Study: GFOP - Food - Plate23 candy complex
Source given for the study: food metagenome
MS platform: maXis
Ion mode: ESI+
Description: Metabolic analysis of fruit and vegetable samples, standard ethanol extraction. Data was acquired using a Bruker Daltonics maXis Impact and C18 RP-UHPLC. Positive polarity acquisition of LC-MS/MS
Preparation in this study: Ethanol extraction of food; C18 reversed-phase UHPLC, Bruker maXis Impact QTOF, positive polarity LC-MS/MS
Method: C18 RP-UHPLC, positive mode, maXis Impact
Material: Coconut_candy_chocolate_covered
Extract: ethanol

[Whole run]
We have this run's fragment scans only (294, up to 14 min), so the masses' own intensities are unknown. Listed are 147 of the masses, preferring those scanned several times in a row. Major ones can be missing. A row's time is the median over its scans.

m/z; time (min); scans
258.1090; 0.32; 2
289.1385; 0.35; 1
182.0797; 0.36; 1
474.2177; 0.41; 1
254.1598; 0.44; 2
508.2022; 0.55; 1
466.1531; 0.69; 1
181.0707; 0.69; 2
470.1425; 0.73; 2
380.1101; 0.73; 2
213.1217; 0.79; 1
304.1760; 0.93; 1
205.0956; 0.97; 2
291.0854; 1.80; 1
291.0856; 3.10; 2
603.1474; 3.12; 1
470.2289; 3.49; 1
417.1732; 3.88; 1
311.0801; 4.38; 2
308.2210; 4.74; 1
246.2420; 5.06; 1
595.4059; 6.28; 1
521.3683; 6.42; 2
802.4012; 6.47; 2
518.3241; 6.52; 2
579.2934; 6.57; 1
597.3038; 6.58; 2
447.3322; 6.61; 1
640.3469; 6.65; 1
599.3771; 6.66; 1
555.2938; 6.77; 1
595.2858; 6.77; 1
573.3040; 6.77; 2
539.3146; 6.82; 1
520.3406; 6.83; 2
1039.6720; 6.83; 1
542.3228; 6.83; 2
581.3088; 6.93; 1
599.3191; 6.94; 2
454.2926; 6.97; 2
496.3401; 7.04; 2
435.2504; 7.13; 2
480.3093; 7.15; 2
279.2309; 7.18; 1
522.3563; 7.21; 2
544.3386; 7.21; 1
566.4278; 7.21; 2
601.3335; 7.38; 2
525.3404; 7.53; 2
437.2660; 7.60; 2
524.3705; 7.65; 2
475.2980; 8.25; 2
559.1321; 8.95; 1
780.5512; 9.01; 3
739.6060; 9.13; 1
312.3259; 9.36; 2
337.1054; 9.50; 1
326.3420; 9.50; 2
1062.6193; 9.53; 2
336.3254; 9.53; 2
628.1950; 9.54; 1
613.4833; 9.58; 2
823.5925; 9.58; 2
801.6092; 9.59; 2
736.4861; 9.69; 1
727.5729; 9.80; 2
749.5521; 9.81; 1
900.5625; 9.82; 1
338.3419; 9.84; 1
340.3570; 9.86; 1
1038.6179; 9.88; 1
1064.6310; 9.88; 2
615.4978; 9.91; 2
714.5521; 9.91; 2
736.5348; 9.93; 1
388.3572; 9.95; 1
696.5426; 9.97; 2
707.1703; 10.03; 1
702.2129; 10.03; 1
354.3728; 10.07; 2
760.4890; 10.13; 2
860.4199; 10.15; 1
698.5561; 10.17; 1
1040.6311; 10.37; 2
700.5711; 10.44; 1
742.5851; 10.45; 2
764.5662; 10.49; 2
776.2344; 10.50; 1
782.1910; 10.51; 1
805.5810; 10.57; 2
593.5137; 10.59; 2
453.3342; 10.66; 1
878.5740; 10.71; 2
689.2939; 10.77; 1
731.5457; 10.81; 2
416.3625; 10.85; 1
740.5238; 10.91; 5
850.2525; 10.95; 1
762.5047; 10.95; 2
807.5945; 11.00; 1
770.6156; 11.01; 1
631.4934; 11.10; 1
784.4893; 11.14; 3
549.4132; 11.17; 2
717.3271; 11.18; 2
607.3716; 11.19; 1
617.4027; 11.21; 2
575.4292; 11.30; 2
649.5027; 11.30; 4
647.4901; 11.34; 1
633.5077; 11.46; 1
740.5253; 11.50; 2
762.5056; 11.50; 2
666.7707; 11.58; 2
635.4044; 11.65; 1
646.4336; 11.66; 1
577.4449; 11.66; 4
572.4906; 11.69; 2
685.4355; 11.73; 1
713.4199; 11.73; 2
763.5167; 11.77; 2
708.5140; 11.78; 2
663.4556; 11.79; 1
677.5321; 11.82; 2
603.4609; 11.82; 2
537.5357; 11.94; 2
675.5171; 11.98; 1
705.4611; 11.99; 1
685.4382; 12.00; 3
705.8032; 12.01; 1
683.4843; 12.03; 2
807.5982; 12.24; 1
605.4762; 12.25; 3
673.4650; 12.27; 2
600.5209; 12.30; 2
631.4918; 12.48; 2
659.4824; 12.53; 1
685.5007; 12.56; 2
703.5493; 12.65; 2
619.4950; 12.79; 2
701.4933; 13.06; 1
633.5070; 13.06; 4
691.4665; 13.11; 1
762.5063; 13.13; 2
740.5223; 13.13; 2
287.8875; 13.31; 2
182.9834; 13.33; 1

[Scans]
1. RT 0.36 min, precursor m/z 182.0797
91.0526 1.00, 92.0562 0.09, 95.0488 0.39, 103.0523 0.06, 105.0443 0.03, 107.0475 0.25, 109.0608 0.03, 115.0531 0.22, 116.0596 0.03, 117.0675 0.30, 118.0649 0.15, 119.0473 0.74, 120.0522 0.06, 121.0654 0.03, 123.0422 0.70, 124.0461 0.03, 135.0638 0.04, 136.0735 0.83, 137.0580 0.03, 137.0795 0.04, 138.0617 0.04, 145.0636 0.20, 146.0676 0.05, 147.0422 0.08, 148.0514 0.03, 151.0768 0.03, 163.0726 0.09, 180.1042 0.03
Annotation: C9H11NO3, [M+H]+: Tyrosine or an isomer (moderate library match). NC(Cc1ccc(O)cc1)C(=O)O.
Annotated peaks:
- 147.0422: C9H7O2+ (H2O + NH3 lost)
- 136.0735: C8H10NO+ (CH2O2 lost)
- 123.0422: C7H7O2+ (C2H5NO lost)
- 119.0473: C8H7O+ (CH5NO2 lost)
- 118.0649: C8H8N+ (CH2O2 + H2O lost)
- 103.0523: C8H7+ (CH5NO3 lost)
- 95.0488: C6H7O+ (C3H5NO2 lost)
- 91.0526: C7H7+ (C2H5NO3 lost)

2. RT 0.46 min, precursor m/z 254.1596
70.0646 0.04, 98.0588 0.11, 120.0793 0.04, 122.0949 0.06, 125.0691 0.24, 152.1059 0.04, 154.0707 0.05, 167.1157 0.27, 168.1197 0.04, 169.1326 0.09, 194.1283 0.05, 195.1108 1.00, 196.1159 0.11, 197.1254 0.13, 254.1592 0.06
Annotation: [M+H]+ of C11H19N5O2; a weak lead is Verpacamide A, NC(N)=NCCCC1NC(=O)C2CCCN2C1=O or something close to it.
Annotated peaks:
- 254.1592: C11H20N5O2+ (precursor)
- 195.1108: C10H15N2O2+ (CH5N3 lost)
- 194.1283: C10H16N3O+ (CH4N2O lost)
- 169.1326: C9H17N2O+ (C2H3N3O lost)
- 167.1157: C9H15N2O+ (C2H5N3O lost)
- 154.0707: C5H8N5O+ (C6H12O lost)
- 125.0691: C6H9N2O+ (C5H11N3O lost)
- 122.0949: C8H12N+ (C3H8N4O2 lost)
- 98.0588: C5H8NO+ (C6H12N4O lost)

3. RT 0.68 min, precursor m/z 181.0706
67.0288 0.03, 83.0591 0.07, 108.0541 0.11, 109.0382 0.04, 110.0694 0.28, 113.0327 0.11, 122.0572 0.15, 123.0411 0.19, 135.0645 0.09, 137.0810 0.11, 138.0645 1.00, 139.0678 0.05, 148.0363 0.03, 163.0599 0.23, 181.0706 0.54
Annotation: Putatively Theobromine (C7H8N4O2, [M+H]+): Cn1cnc2c1c(=O)[nH]c(=O)n2C.
Annotated peaks:
- 181.0706: C7H9N4O2+ (precursor)
- 163.0599: C7H7N4O+ (H2O lost)
- 138.0645: C6H8N3O+ (HNCO lost)
- 137.0810: C6H9N4+ (CO2 lost)
- 135.0645: C6H7N4+ (CH2O2 lost)
- 113.0327: C4H5N2O2+ (C3H4N2 lost)
- 110.0694: C5H8N3+ (C2HNO2 lost)
- 109.0382: C5H5N2O+ (C2H4N2O lost)
- 108.0541: C5H6N3+ (C2H3NO2 lost)
- 83.0591: C4H7N2+ (C3H2N2O2 lost)
- 67.0288: C3H3N2+ (C4H6N2O2 lost)

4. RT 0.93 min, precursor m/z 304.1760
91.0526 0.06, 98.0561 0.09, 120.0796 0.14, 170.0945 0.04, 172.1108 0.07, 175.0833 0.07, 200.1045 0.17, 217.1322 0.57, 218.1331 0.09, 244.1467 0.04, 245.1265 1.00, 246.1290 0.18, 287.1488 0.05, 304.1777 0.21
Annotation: [M+H]+ of C15H21N5O2; probably N=C(N)NCCCC1NC(=O)C(Cc2ccccc2)NC1=O or a near isomer. Class: Carboxylic acids and derivatives.
Annotated peaks:
- 287.1488: C15H19N4O2+ (NH3 lost)
- 245.1265: C14H17N2O2+ (CH5N3 lost)
- 217.1322: C13H17N2O+ (C2H5N3O lost)
- 200.1045: C13H14NO+ (C2H8N4O lost)
- 172.1108: C12H14N+ (C3H8N4O2 lost)
- 170.0945: C12H12N+ (C3H10N4O2 lost)
- 120.0796: C8H10N+ (C7H12N4O2 lost)
- 91.0526: C7H7+

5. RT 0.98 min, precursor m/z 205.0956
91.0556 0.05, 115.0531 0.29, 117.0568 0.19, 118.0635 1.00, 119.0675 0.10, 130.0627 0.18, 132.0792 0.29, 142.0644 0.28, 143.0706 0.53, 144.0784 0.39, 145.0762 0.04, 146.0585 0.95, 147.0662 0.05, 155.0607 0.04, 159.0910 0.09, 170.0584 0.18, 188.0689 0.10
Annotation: Putatively Tryptophan (C11H12N2O2, [M+H]+): NC(Cc1c[nH]c2ccccc12)C(=O)O.
Annotated peaks:
- 188.0689: C11H10NO2+ (NH3 lost)
- 170.0584: C11H8NO+ (H2O + NH3 lost)
- 159.0910: C10H11N2+ tryptophan immonium
- 146.0585: C9H8NO+ (C2H5NO lost)
- 144.0784: C10H10N+ (CH3NO2 lost)
- 142.0644: C10H8N+ (CH5NO2 lost)
- 132.0792: C9H10N+ from *Cc1c[nH]c2ccccc12
- 130.0627: C9H8N+ indolylmethyl (quinolinium)
- 118.0635: C8H8N+ from *c1c[nH]c2ccccc12
- 115.0531: C9H7+ (C2H6N2O2 lost)

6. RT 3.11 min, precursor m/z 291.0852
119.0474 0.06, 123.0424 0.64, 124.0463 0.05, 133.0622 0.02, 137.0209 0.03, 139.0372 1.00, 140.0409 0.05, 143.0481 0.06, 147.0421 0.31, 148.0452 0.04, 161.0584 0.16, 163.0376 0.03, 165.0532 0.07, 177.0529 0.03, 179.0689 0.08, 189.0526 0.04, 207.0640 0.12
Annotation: Neutral formula C15H14O6 ([M+H]+); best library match epicatechin, SMILES Oc1cc(O)c2c(c1)OC(c1ccc(O)c(O)c1)C(O)C2. Alternative with the same formula: 3`,4,4`,5,7-Pentahydroxyflavan (Oc1cc(O)c2c(c1)OC(c1ccc(O)c(O)c1)CC2O).
Annotated peaks:
- 207.0640: C11H11O4+ (C4H4O2 lost)
- 189.0526: C11H9O3+ (C4H6O3 lost)
- 179.0689: C10H11O3+ (C5H4O3 lost)
- 177.0529: C10H9O3+ (C5H6O3 lost)
- 165.0532: C9H9O3+ (C6H6O3 lost)
- 163.0376: C9H7O3+ (C6H8O3 lost)
- 161.0584: C10H9O2+ (C5H6O4 lost)
- 147.0421: C9H7O2+ (C6H8O4 lost)
- 143.0481: C10H7O+ (C5H8O5 lost)
- 139.0372: C7H7O3+ (C8H8O3 lost)
- 137.0209: C7H5O3+ (C8H10O3 lost)
- 133.0622: C9H9O+ (C6H6O5 lost)
- 123.0424: C7H7O2+ (C8H8O4 lost)
- 119.0474: C8H7O+ (C7H8O5 lost)

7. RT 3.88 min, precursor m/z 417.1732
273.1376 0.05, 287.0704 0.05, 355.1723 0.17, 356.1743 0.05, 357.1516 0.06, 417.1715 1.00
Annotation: [M+Na]+ of C17H30O10; a weak lead is CCCC(C)OC1OC(COC(=O)CC(C)(O)CC(=O)O)C(O)C(O)C1O or something close to it.
Possible structures for C17H30O10 [M+Na]+ (probability):
- CCCC(C)OC1OC(COC(=O)CC(C)(O)CC(=O)O)C(O)C(O)C1O: 41%
- other: 59%
Annotated peaks:
- 417.1715: C17H30NaO10+ (precursor)
- 355.1723: C16H28NaO7+ (CH2O3 lost)
- 287.0704: C10H16NaO8+ (C7H14O2 lost)

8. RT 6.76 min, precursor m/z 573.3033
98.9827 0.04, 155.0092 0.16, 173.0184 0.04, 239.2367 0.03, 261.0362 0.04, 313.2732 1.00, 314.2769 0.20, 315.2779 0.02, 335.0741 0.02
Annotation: Likely the lipid LPI 16:0 (C25H49O12P, [M+H]+).
Annotated peaks:
- 313.2732: C19H37O3+
- 155.0092: C3H8O5P+

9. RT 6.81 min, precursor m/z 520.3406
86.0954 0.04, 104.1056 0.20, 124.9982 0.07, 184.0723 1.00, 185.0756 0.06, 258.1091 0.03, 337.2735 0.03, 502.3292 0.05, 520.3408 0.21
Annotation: Fragments are those of a lysophosphatidylcholine. Mass fits LPC 18:2, C26H50NO7P, as [M+H]+.
Annotated peaks:
- 520.3408: C26H51NO7P+ (precursor)
- 124.9982: C2H6O4P+
- 104.1056: C5H14NO+

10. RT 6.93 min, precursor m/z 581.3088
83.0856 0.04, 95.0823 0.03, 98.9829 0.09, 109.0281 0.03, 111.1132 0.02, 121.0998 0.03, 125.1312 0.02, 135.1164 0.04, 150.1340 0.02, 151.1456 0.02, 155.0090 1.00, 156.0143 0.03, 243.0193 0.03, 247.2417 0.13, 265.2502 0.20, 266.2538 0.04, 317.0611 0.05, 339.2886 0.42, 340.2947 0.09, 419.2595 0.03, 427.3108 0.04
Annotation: Tentatively the lipid LPI 18:1 (C27H51O12P, [M+H-H2O]+).
Annotated peaks:
- 339.2886: C21H39O3+
- 265.2502: C18H33O+
- 247.2417: C18H31+
- 155.0090: C3H8O5P+
- 98.9829: H4O4P+

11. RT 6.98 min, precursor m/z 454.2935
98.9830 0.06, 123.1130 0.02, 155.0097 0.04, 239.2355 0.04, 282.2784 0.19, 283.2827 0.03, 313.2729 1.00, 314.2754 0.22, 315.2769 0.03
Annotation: LPE 16:0, C21H44NO7P, [M+H]+; lysophosphatidylethanolamine by its class-specific fragments.
Annotated peaks:
- 313.2729: C19H37O3+ (C2H8NO4P lost)
- 282.2784: C18H36NO+ (C3H9O6P lost)
- 98.9830: H4O4P+

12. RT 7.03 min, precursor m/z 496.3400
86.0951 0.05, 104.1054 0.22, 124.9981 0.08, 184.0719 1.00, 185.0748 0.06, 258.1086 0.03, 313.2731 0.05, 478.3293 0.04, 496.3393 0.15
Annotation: Lipid: LPC 16:0 (C24H50NO7P, [M+H]+).
Annotated peaks:
- 496.3393: C24H51NO7P+ (precursor)
- 184.0719: C5H15NO4P+
- 124.9981: C2H6O4P+
- 104.1054: C5H14NO+
- 86.0951: C5H12N+

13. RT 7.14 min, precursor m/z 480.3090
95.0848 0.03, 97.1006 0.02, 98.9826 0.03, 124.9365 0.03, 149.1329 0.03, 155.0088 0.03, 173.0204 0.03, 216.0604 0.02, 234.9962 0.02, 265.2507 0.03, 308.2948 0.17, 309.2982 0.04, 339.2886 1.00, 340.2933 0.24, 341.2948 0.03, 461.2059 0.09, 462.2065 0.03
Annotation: [M+H]+ of LPE 18:1, C23H46NO7P (rule-based lipid annotation).
Annotated peaks:
- 339.2886: C21H39O3+ (C2H8NO4P lost)

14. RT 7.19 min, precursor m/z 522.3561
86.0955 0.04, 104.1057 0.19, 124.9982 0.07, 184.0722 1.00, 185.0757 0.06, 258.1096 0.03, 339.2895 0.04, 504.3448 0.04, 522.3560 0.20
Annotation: LPC 18:1, C26H52NO7P, [M+H]+; lysophosphatidylcholine by its class-specific fragments. The chain is known only by its carbons and double bonds.
Annotated peaks:
- 522.3560: C26H53NO7P+ (precursor)
- 184.0722: C5H15NO4P+
- 124.9982: C2H6O4P+
- 104.1057: C5H14NO+

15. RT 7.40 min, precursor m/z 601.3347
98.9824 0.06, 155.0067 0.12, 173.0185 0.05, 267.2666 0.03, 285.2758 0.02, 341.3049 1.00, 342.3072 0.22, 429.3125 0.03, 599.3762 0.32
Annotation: Likely the lipid LPI 18:0 (C27H53O12P, [M+H]+).
Annotated peaks:
- 341.3049: C21H41O3+
- 173.0185: C3H10O6P+
- 98.9824: H4O4P+

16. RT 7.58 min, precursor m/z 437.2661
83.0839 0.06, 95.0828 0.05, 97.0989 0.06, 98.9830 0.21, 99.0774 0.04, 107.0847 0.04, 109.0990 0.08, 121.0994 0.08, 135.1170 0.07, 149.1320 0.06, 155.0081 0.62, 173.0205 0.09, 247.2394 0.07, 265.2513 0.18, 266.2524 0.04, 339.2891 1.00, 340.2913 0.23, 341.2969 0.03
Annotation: Tentative: LPA 18:1 (C21H41O7P, [M+H]+).
Annotated peaks:
- 339.2891: C21H39O3+ (H3PO4 lost)
- 265.2513: C18H33O+ (C3H9O6P lost)
- 247.2394: C18H31+
- 155.0081: C3H8O5P+
- 149.1320: C11H17+
- 135.1170: C10H15+
- 121.0994: C9H13+
- 109.0990: C8H13+
- 107.0847: C8H11+
- 98.9830: H4O4P+
- 97.0989: C7H13+
- 83.0839: C6H11+

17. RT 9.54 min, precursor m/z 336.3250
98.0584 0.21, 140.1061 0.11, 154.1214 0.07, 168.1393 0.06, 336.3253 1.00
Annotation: Likely the lipid FA 18:1 amide of pyrrolidine (C22H41NO, [M+H]+).
Annotated peaks:
- 336.3253: C22H42NO+ (precursor)
- 154.1214: C9H16NO+ (C13H26 lost)
- 140.1061: C8H14NO+ (C14H28 lost)
- 98.0584: C5H8NO+

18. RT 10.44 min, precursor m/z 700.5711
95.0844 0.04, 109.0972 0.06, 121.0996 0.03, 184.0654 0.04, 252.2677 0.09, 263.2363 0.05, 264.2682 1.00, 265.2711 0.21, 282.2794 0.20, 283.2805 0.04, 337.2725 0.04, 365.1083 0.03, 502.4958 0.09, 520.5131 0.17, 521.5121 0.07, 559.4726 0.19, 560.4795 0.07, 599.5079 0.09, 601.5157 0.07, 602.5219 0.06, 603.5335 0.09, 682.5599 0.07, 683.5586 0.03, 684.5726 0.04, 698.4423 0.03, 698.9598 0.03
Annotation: [M+H]+ of HexCer 18:1;O2/16:0, C40H77NO8 (rule-based lipid annotation).
Annotated peaks:
- 682.5599: C40H76NO7+ (H2O lost)
- 603.5335: C39H71O4+
- 601.5157: C39H69O4+
- 560.4795: C32H66NO6+ (C8H12O2 lost)
- 502.4958: C34H64NO+ (C6H14O7 lost)
- 337.2725: C21H37O3+
- 264.2682: C18H34N+
- 263.2363: C18H31O+
- 252.2677: C17H34N+

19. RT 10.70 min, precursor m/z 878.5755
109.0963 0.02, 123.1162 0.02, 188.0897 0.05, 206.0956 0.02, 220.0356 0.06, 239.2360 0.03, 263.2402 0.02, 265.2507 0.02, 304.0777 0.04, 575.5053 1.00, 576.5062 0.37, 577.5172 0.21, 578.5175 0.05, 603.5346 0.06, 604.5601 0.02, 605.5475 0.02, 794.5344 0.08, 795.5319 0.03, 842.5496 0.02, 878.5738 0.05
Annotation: [M+H]+ of C45H84NO13P; a weak lead is CCCCCC=CCC=CCCCCCCCC(=O)OC(COC(=O)CCCCCCCCCCCCCCC)COP(=O)(O)OCCNCC1(O)OCC(O)C(O)C1O or something close to it.
Annotated peaks:
- 878.5738: C45H85NO13P+ (precursor)
- 578.5175: C33H73NO4P+
- 577.5172: C37H69O4+
- 188.0897: C8H14NO4+

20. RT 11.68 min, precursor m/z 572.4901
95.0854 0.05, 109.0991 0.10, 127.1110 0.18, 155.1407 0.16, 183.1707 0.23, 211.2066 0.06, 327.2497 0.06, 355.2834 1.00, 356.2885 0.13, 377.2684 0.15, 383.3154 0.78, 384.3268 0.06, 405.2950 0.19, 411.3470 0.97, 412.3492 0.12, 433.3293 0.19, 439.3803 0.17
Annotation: Level 3: TG 30:0 | C33H62O6 | [M+NH4]+.
Annotated peaks:
- 383.3154: C23H43O4+ (C10H23NO2 lost)
- 355.2834: C21H39O4+
- 327.2497: C19H35O4+
- 155.1407: C10H19O+
- 127.1110: C8H15O+
- 109.0991: C8H13+
- 95.0854: C7H11+

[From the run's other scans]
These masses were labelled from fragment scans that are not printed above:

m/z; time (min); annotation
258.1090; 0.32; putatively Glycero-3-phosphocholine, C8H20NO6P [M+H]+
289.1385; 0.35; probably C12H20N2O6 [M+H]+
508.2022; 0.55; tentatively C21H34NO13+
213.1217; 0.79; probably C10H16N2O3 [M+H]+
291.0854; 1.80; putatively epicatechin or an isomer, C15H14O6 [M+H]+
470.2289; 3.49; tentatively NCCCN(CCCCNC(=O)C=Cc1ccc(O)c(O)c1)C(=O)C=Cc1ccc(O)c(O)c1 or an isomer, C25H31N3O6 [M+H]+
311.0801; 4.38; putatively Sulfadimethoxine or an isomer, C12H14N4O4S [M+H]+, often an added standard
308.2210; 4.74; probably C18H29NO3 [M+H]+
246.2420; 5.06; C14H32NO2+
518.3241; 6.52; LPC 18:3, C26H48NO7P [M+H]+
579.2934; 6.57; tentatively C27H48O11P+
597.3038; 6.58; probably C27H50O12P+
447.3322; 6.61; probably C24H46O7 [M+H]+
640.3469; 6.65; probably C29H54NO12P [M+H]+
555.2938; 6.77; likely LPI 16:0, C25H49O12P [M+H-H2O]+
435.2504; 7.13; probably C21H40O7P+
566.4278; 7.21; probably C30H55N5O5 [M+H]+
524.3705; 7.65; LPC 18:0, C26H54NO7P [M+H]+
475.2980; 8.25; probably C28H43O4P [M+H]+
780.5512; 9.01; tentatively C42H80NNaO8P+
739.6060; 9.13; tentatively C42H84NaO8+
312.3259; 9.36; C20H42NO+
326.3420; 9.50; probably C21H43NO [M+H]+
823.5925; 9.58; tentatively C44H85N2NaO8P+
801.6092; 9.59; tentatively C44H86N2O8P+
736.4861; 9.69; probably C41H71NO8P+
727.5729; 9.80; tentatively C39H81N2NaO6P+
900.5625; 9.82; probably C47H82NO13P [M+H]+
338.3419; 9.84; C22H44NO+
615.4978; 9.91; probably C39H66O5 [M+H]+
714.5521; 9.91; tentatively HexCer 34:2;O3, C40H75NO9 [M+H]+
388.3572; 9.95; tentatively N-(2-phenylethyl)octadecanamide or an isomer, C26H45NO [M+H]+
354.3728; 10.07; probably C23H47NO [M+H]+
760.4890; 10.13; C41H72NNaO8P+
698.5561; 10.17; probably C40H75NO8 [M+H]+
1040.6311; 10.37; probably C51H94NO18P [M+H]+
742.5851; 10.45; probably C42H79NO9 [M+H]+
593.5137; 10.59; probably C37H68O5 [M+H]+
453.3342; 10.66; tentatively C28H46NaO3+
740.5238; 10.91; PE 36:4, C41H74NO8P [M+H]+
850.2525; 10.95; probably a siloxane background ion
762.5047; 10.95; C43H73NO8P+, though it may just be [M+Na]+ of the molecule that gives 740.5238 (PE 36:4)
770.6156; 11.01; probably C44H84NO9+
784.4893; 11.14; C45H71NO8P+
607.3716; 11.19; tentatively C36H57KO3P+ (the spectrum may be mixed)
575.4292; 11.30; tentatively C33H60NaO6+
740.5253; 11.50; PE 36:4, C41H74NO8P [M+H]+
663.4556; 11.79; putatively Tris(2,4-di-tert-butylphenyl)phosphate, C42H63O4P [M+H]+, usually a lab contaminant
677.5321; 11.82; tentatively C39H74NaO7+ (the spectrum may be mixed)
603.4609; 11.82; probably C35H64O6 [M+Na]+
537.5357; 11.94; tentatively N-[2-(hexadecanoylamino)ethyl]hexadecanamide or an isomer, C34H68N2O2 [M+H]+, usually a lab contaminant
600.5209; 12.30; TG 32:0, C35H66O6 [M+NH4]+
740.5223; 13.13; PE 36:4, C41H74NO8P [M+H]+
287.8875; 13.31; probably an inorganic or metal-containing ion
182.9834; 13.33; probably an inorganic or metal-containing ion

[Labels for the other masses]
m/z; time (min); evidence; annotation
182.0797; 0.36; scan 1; tentatively Tyrosine or an isomer, C9H11NO3 [M+H]+
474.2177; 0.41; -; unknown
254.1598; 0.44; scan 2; tentatively Verpacamide A or an isomer, C11H19N5O2 [M+H]+
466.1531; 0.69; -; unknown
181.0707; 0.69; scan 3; putatively Theobromine, C7H8N4O2 [M+H]+
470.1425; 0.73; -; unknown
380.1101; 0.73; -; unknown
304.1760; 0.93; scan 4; likely N=C(N)NCCCC1NC(=O)C(Cc2ccccc2)NC1=O or an isomer, C15H21N5O2 [M+H]+
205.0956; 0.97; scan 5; putatively Tryptophan, C11H12N2O2 [M+H]+
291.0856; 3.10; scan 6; putatively epicatechin or an isomer, C15H14O6 [M+H]+
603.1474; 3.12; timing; probably [2M+Na]+ of the molecule that gives 291.0856 (putatively epicatechin or an isomer)
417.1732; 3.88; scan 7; tentatively CCCC(C)OC1OC(COC(=O)CC(C)(O)CC(=O)O)C(O)C(O)C1O or an isomer, C17H30O10 [M+Na]+
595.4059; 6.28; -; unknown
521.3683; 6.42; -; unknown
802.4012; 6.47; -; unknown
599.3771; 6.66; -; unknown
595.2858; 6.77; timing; probably [M+Na]+ of the molecule that gives 573.3040 (likely LPI 16:0)
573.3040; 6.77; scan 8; likely LPI 16:0, C25H49O12P [M+H]+
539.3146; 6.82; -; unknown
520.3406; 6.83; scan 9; LPC 18:2, C26H50NO7P [M+H]+
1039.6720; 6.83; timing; probably [2M+H]+ of the molecule that gives 520.3406 (LPC 18:2)
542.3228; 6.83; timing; probably [M+Na]+ of the molecule that gives 520.3406 (LPC 18:2)
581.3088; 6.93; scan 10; tentatively LPI 18:1, C27H51O12P [M+H-H2O]+
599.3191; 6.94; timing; probably [M+H]+ of the molecule that gives 581.3088 (tentatively LPI 18:1)
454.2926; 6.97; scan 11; LPE 16:0, C21H44NO7P [M+H]+
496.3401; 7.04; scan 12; LPC 16:0, C24H50NO7P [M+H]+
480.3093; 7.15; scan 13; LPE 18:1, C23H46NO7P [M+H]+
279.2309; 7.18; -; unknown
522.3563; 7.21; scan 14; LPC 18:1, C26H52NO7P [M+H]+
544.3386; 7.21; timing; probably [M+Na]+ of the molecule that gives 522.3563 (LPC 18:1)
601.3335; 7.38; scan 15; likely LPI 18:0, C27H53O12P [M+H]+
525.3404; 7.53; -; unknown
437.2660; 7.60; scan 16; tentatively LPA 18:1 or an isomer, C21H41O7P [M+H]+
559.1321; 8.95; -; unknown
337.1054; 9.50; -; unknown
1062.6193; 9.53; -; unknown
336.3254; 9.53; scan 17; likely FA 18:1 amide of pyrrolidine, C22H41NO [M+H]+, usually a lab contaminant
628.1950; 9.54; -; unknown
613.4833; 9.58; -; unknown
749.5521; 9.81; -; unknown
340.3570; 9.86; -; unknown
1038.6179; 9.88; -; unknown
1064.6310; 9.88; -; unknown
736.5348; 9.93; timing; probably [M+Na]+ of the molecule that gives 714.5521 (tentatively HexCer 34:2;O3)
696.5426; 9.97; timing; probably [M+H-H2O]+ of the molecule that gives 714.5521 (tentatively HexCer 34:2;O3)
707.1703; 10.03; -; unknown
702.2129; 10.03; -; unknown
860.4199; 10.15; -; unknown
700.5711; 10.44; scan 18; HexCer 18:1;O2/16:0, C40H77NO8 [M+H]+
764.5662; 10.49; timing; probably [M+Na]+ of the molecule that gives 742.5851 (C42H79NO9)
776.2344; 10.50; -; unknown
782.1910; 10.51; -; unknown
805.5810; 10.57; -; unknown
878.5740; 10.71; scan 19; tentatively CCCCCC=CCC=CCCCCCCCC(=O)OC(COC(=O)CCCCCCCCCCCCCCC)COP(=O)(O)OCCNCC1(O)OCC(O)C(O)C1O or an isomer, C45H84NO13P [M+H]+
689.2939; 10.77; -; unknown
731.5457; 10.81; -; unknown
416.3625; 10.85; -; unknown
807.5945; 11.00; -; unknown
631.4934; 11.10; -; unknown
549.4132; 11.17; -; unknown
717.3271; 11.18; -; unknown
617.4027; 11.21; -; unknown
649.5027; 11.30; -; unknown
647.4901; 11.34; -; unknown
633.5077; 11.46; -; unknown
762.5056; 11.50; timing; probably [M+Na]+ of the molecule that gives 740.5253 (PE 36:4)
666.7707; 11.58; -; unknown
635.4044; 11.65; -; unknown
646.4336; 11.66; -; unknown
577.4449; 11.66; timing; probably [M+Na]+ of the molecule that gives 572.4906 (TG 30:0)
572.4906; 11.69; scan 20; TG 30:0, C33H62O6 [M+NH4]+
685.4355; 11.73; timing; probably [M+Na]+ of the molecule that gives 663.4556 (putatively Tris(2,4-di-tert-butylphenyl)phosphate), usually a lab contaminant
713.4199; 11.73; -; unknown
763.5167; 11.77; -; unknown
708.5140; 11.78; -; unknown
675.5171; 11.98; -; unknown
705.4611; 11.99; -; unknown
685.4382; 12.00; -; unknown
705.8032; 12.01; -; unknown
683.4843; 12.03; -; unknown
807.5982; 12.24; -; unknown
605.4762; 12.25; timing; probably [M+Na]+ of the molecule that gives 600.5209 (TG 32:0)
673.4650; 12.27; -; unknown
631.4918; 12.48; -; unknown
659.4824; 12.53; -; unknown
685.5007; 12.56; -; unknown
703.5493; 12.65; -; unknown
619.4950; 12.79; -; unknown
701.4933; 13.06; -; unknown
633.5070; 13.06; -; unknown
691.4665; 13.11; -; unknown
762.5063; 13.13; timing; probably [M+Na]+ of the molecule that gives 740.5223 (PE 36:4)

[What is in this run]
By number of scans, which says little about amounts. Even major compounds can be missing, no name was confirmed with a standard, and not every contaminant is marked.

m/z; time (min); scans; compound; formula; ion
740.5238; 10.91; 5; PE 36:4; C41H74NO8P; [M+H]+
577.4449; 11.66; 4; TG 30:0; C33H62O6; probably [M+Na]+
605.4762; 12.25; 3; TG 32:0; C35H66O6; probably [M+Na]+
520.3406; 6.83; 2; LPC 18:2; C26H50NO7P; [M+H]+
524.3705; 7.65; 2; LPC 18:0; C26H54NO7P; [M+H]+
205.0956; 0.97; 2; putatively Tryptophan; C11H12N2O2; [M+H]+
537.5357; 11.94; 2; tentatively N-[2-(hexadecanoylamino)ethyl]hexadecanamide or an isomer, usually a lab contaminant; C34H68N2O2; [M+H]+
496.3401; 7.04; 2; LPC 16:0; C24H50NO7P; [M+H]+
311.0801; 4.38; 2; putatively Sulfadimethoxine or an isomer, often an added standard; C12H14N4O4S; [M+H]+
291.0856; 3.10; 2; putatively epicatechin or an isomer; C15H14O6; [M+H]+
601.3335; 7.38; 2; likely LPI 18:0; C27H53O12P; [M+H]+
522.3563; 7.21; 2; LPC 18:1; C26H52NO7P; [M+H]+
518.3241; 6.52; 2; LPC 18:3; C26H48NO7P; [M+H]+
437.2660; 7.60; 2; tentatively LPA 18:1 or an isomer; C21H41O7P; [M+H]+
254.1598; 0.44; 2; tentatively Verpacamide A or an isomer; C11H19N5O2; [M+H]+
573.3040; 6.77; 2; likely LPI 16:0; C25H49O12P; [M+H]+
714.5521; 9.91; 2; tentatively HexCer 34:2;O3; C40H75NO9; [M+H]+
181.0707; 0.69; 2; putatively Theobromine; C7H8N4O2; [M+H]+
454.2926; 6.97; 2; LPE 16:0; C21H44NO7P; [M+H]+
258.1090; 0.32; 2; putatively Glycero-3-phosphocholine; C8H20NO6P; [M+H]+
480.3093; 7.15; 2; LPE 18:1; C23H46NO7P; [M+H]+
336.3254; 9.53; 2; likely FA 18:1 amide of pyrrolidine, usually a lab contaminant; C22H41NO; [M+H]+
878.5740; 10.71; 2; tentatively CCCCCC=CCC=CCCCCCCCC(=O)OC(COC(=O)CCCCCCCCCCCCCCC)COP(=O)(O)OCCNCC1(O)OCC(O)C(O)C1O or an isomer; C45H84NO13P; [M+H]+
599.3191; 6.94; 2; tentatively LPI 18:1; C27H51O12P; probably [M+H]+
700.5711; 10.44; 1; HexCer 18:1;O2/16:0; C40H77NO8; [M+H]+
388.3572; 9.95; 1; tentatively N-(2-phenylethyl)octadecanamide or an isomer; C26H45NO; [M+H]+
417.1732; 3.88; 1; tentatively CCCC(C)OC1OC(COC(=O)CC(C)(O)CC(=O)O)C(O)C(O)C1O or an isomer; C17H30O10; [M+Na]+
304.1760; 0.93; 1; likely N=C(N)NCCCC1NC(=O)C(Cc2ccccc2)NC1=O or an isomer; C15H21N5O2; [M+H]+
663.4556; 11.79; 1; putatively Tris(2,4-di-tert-butylphenyl)phosphate, usually a lab contaminant; C42H63O4P; [M+H]+
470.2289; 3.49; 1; tentatively NCCCN(CCCCNC(=O)C=Cc1ccc(O)c(O)c1)C(=O)C=Cc1ccc(O)c(O)c1 or an isomer; C25H31N3O6; [M+H]+
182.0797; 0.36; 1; tentatively Tyrosine or an isomer; C9H11NO3; [M+H]+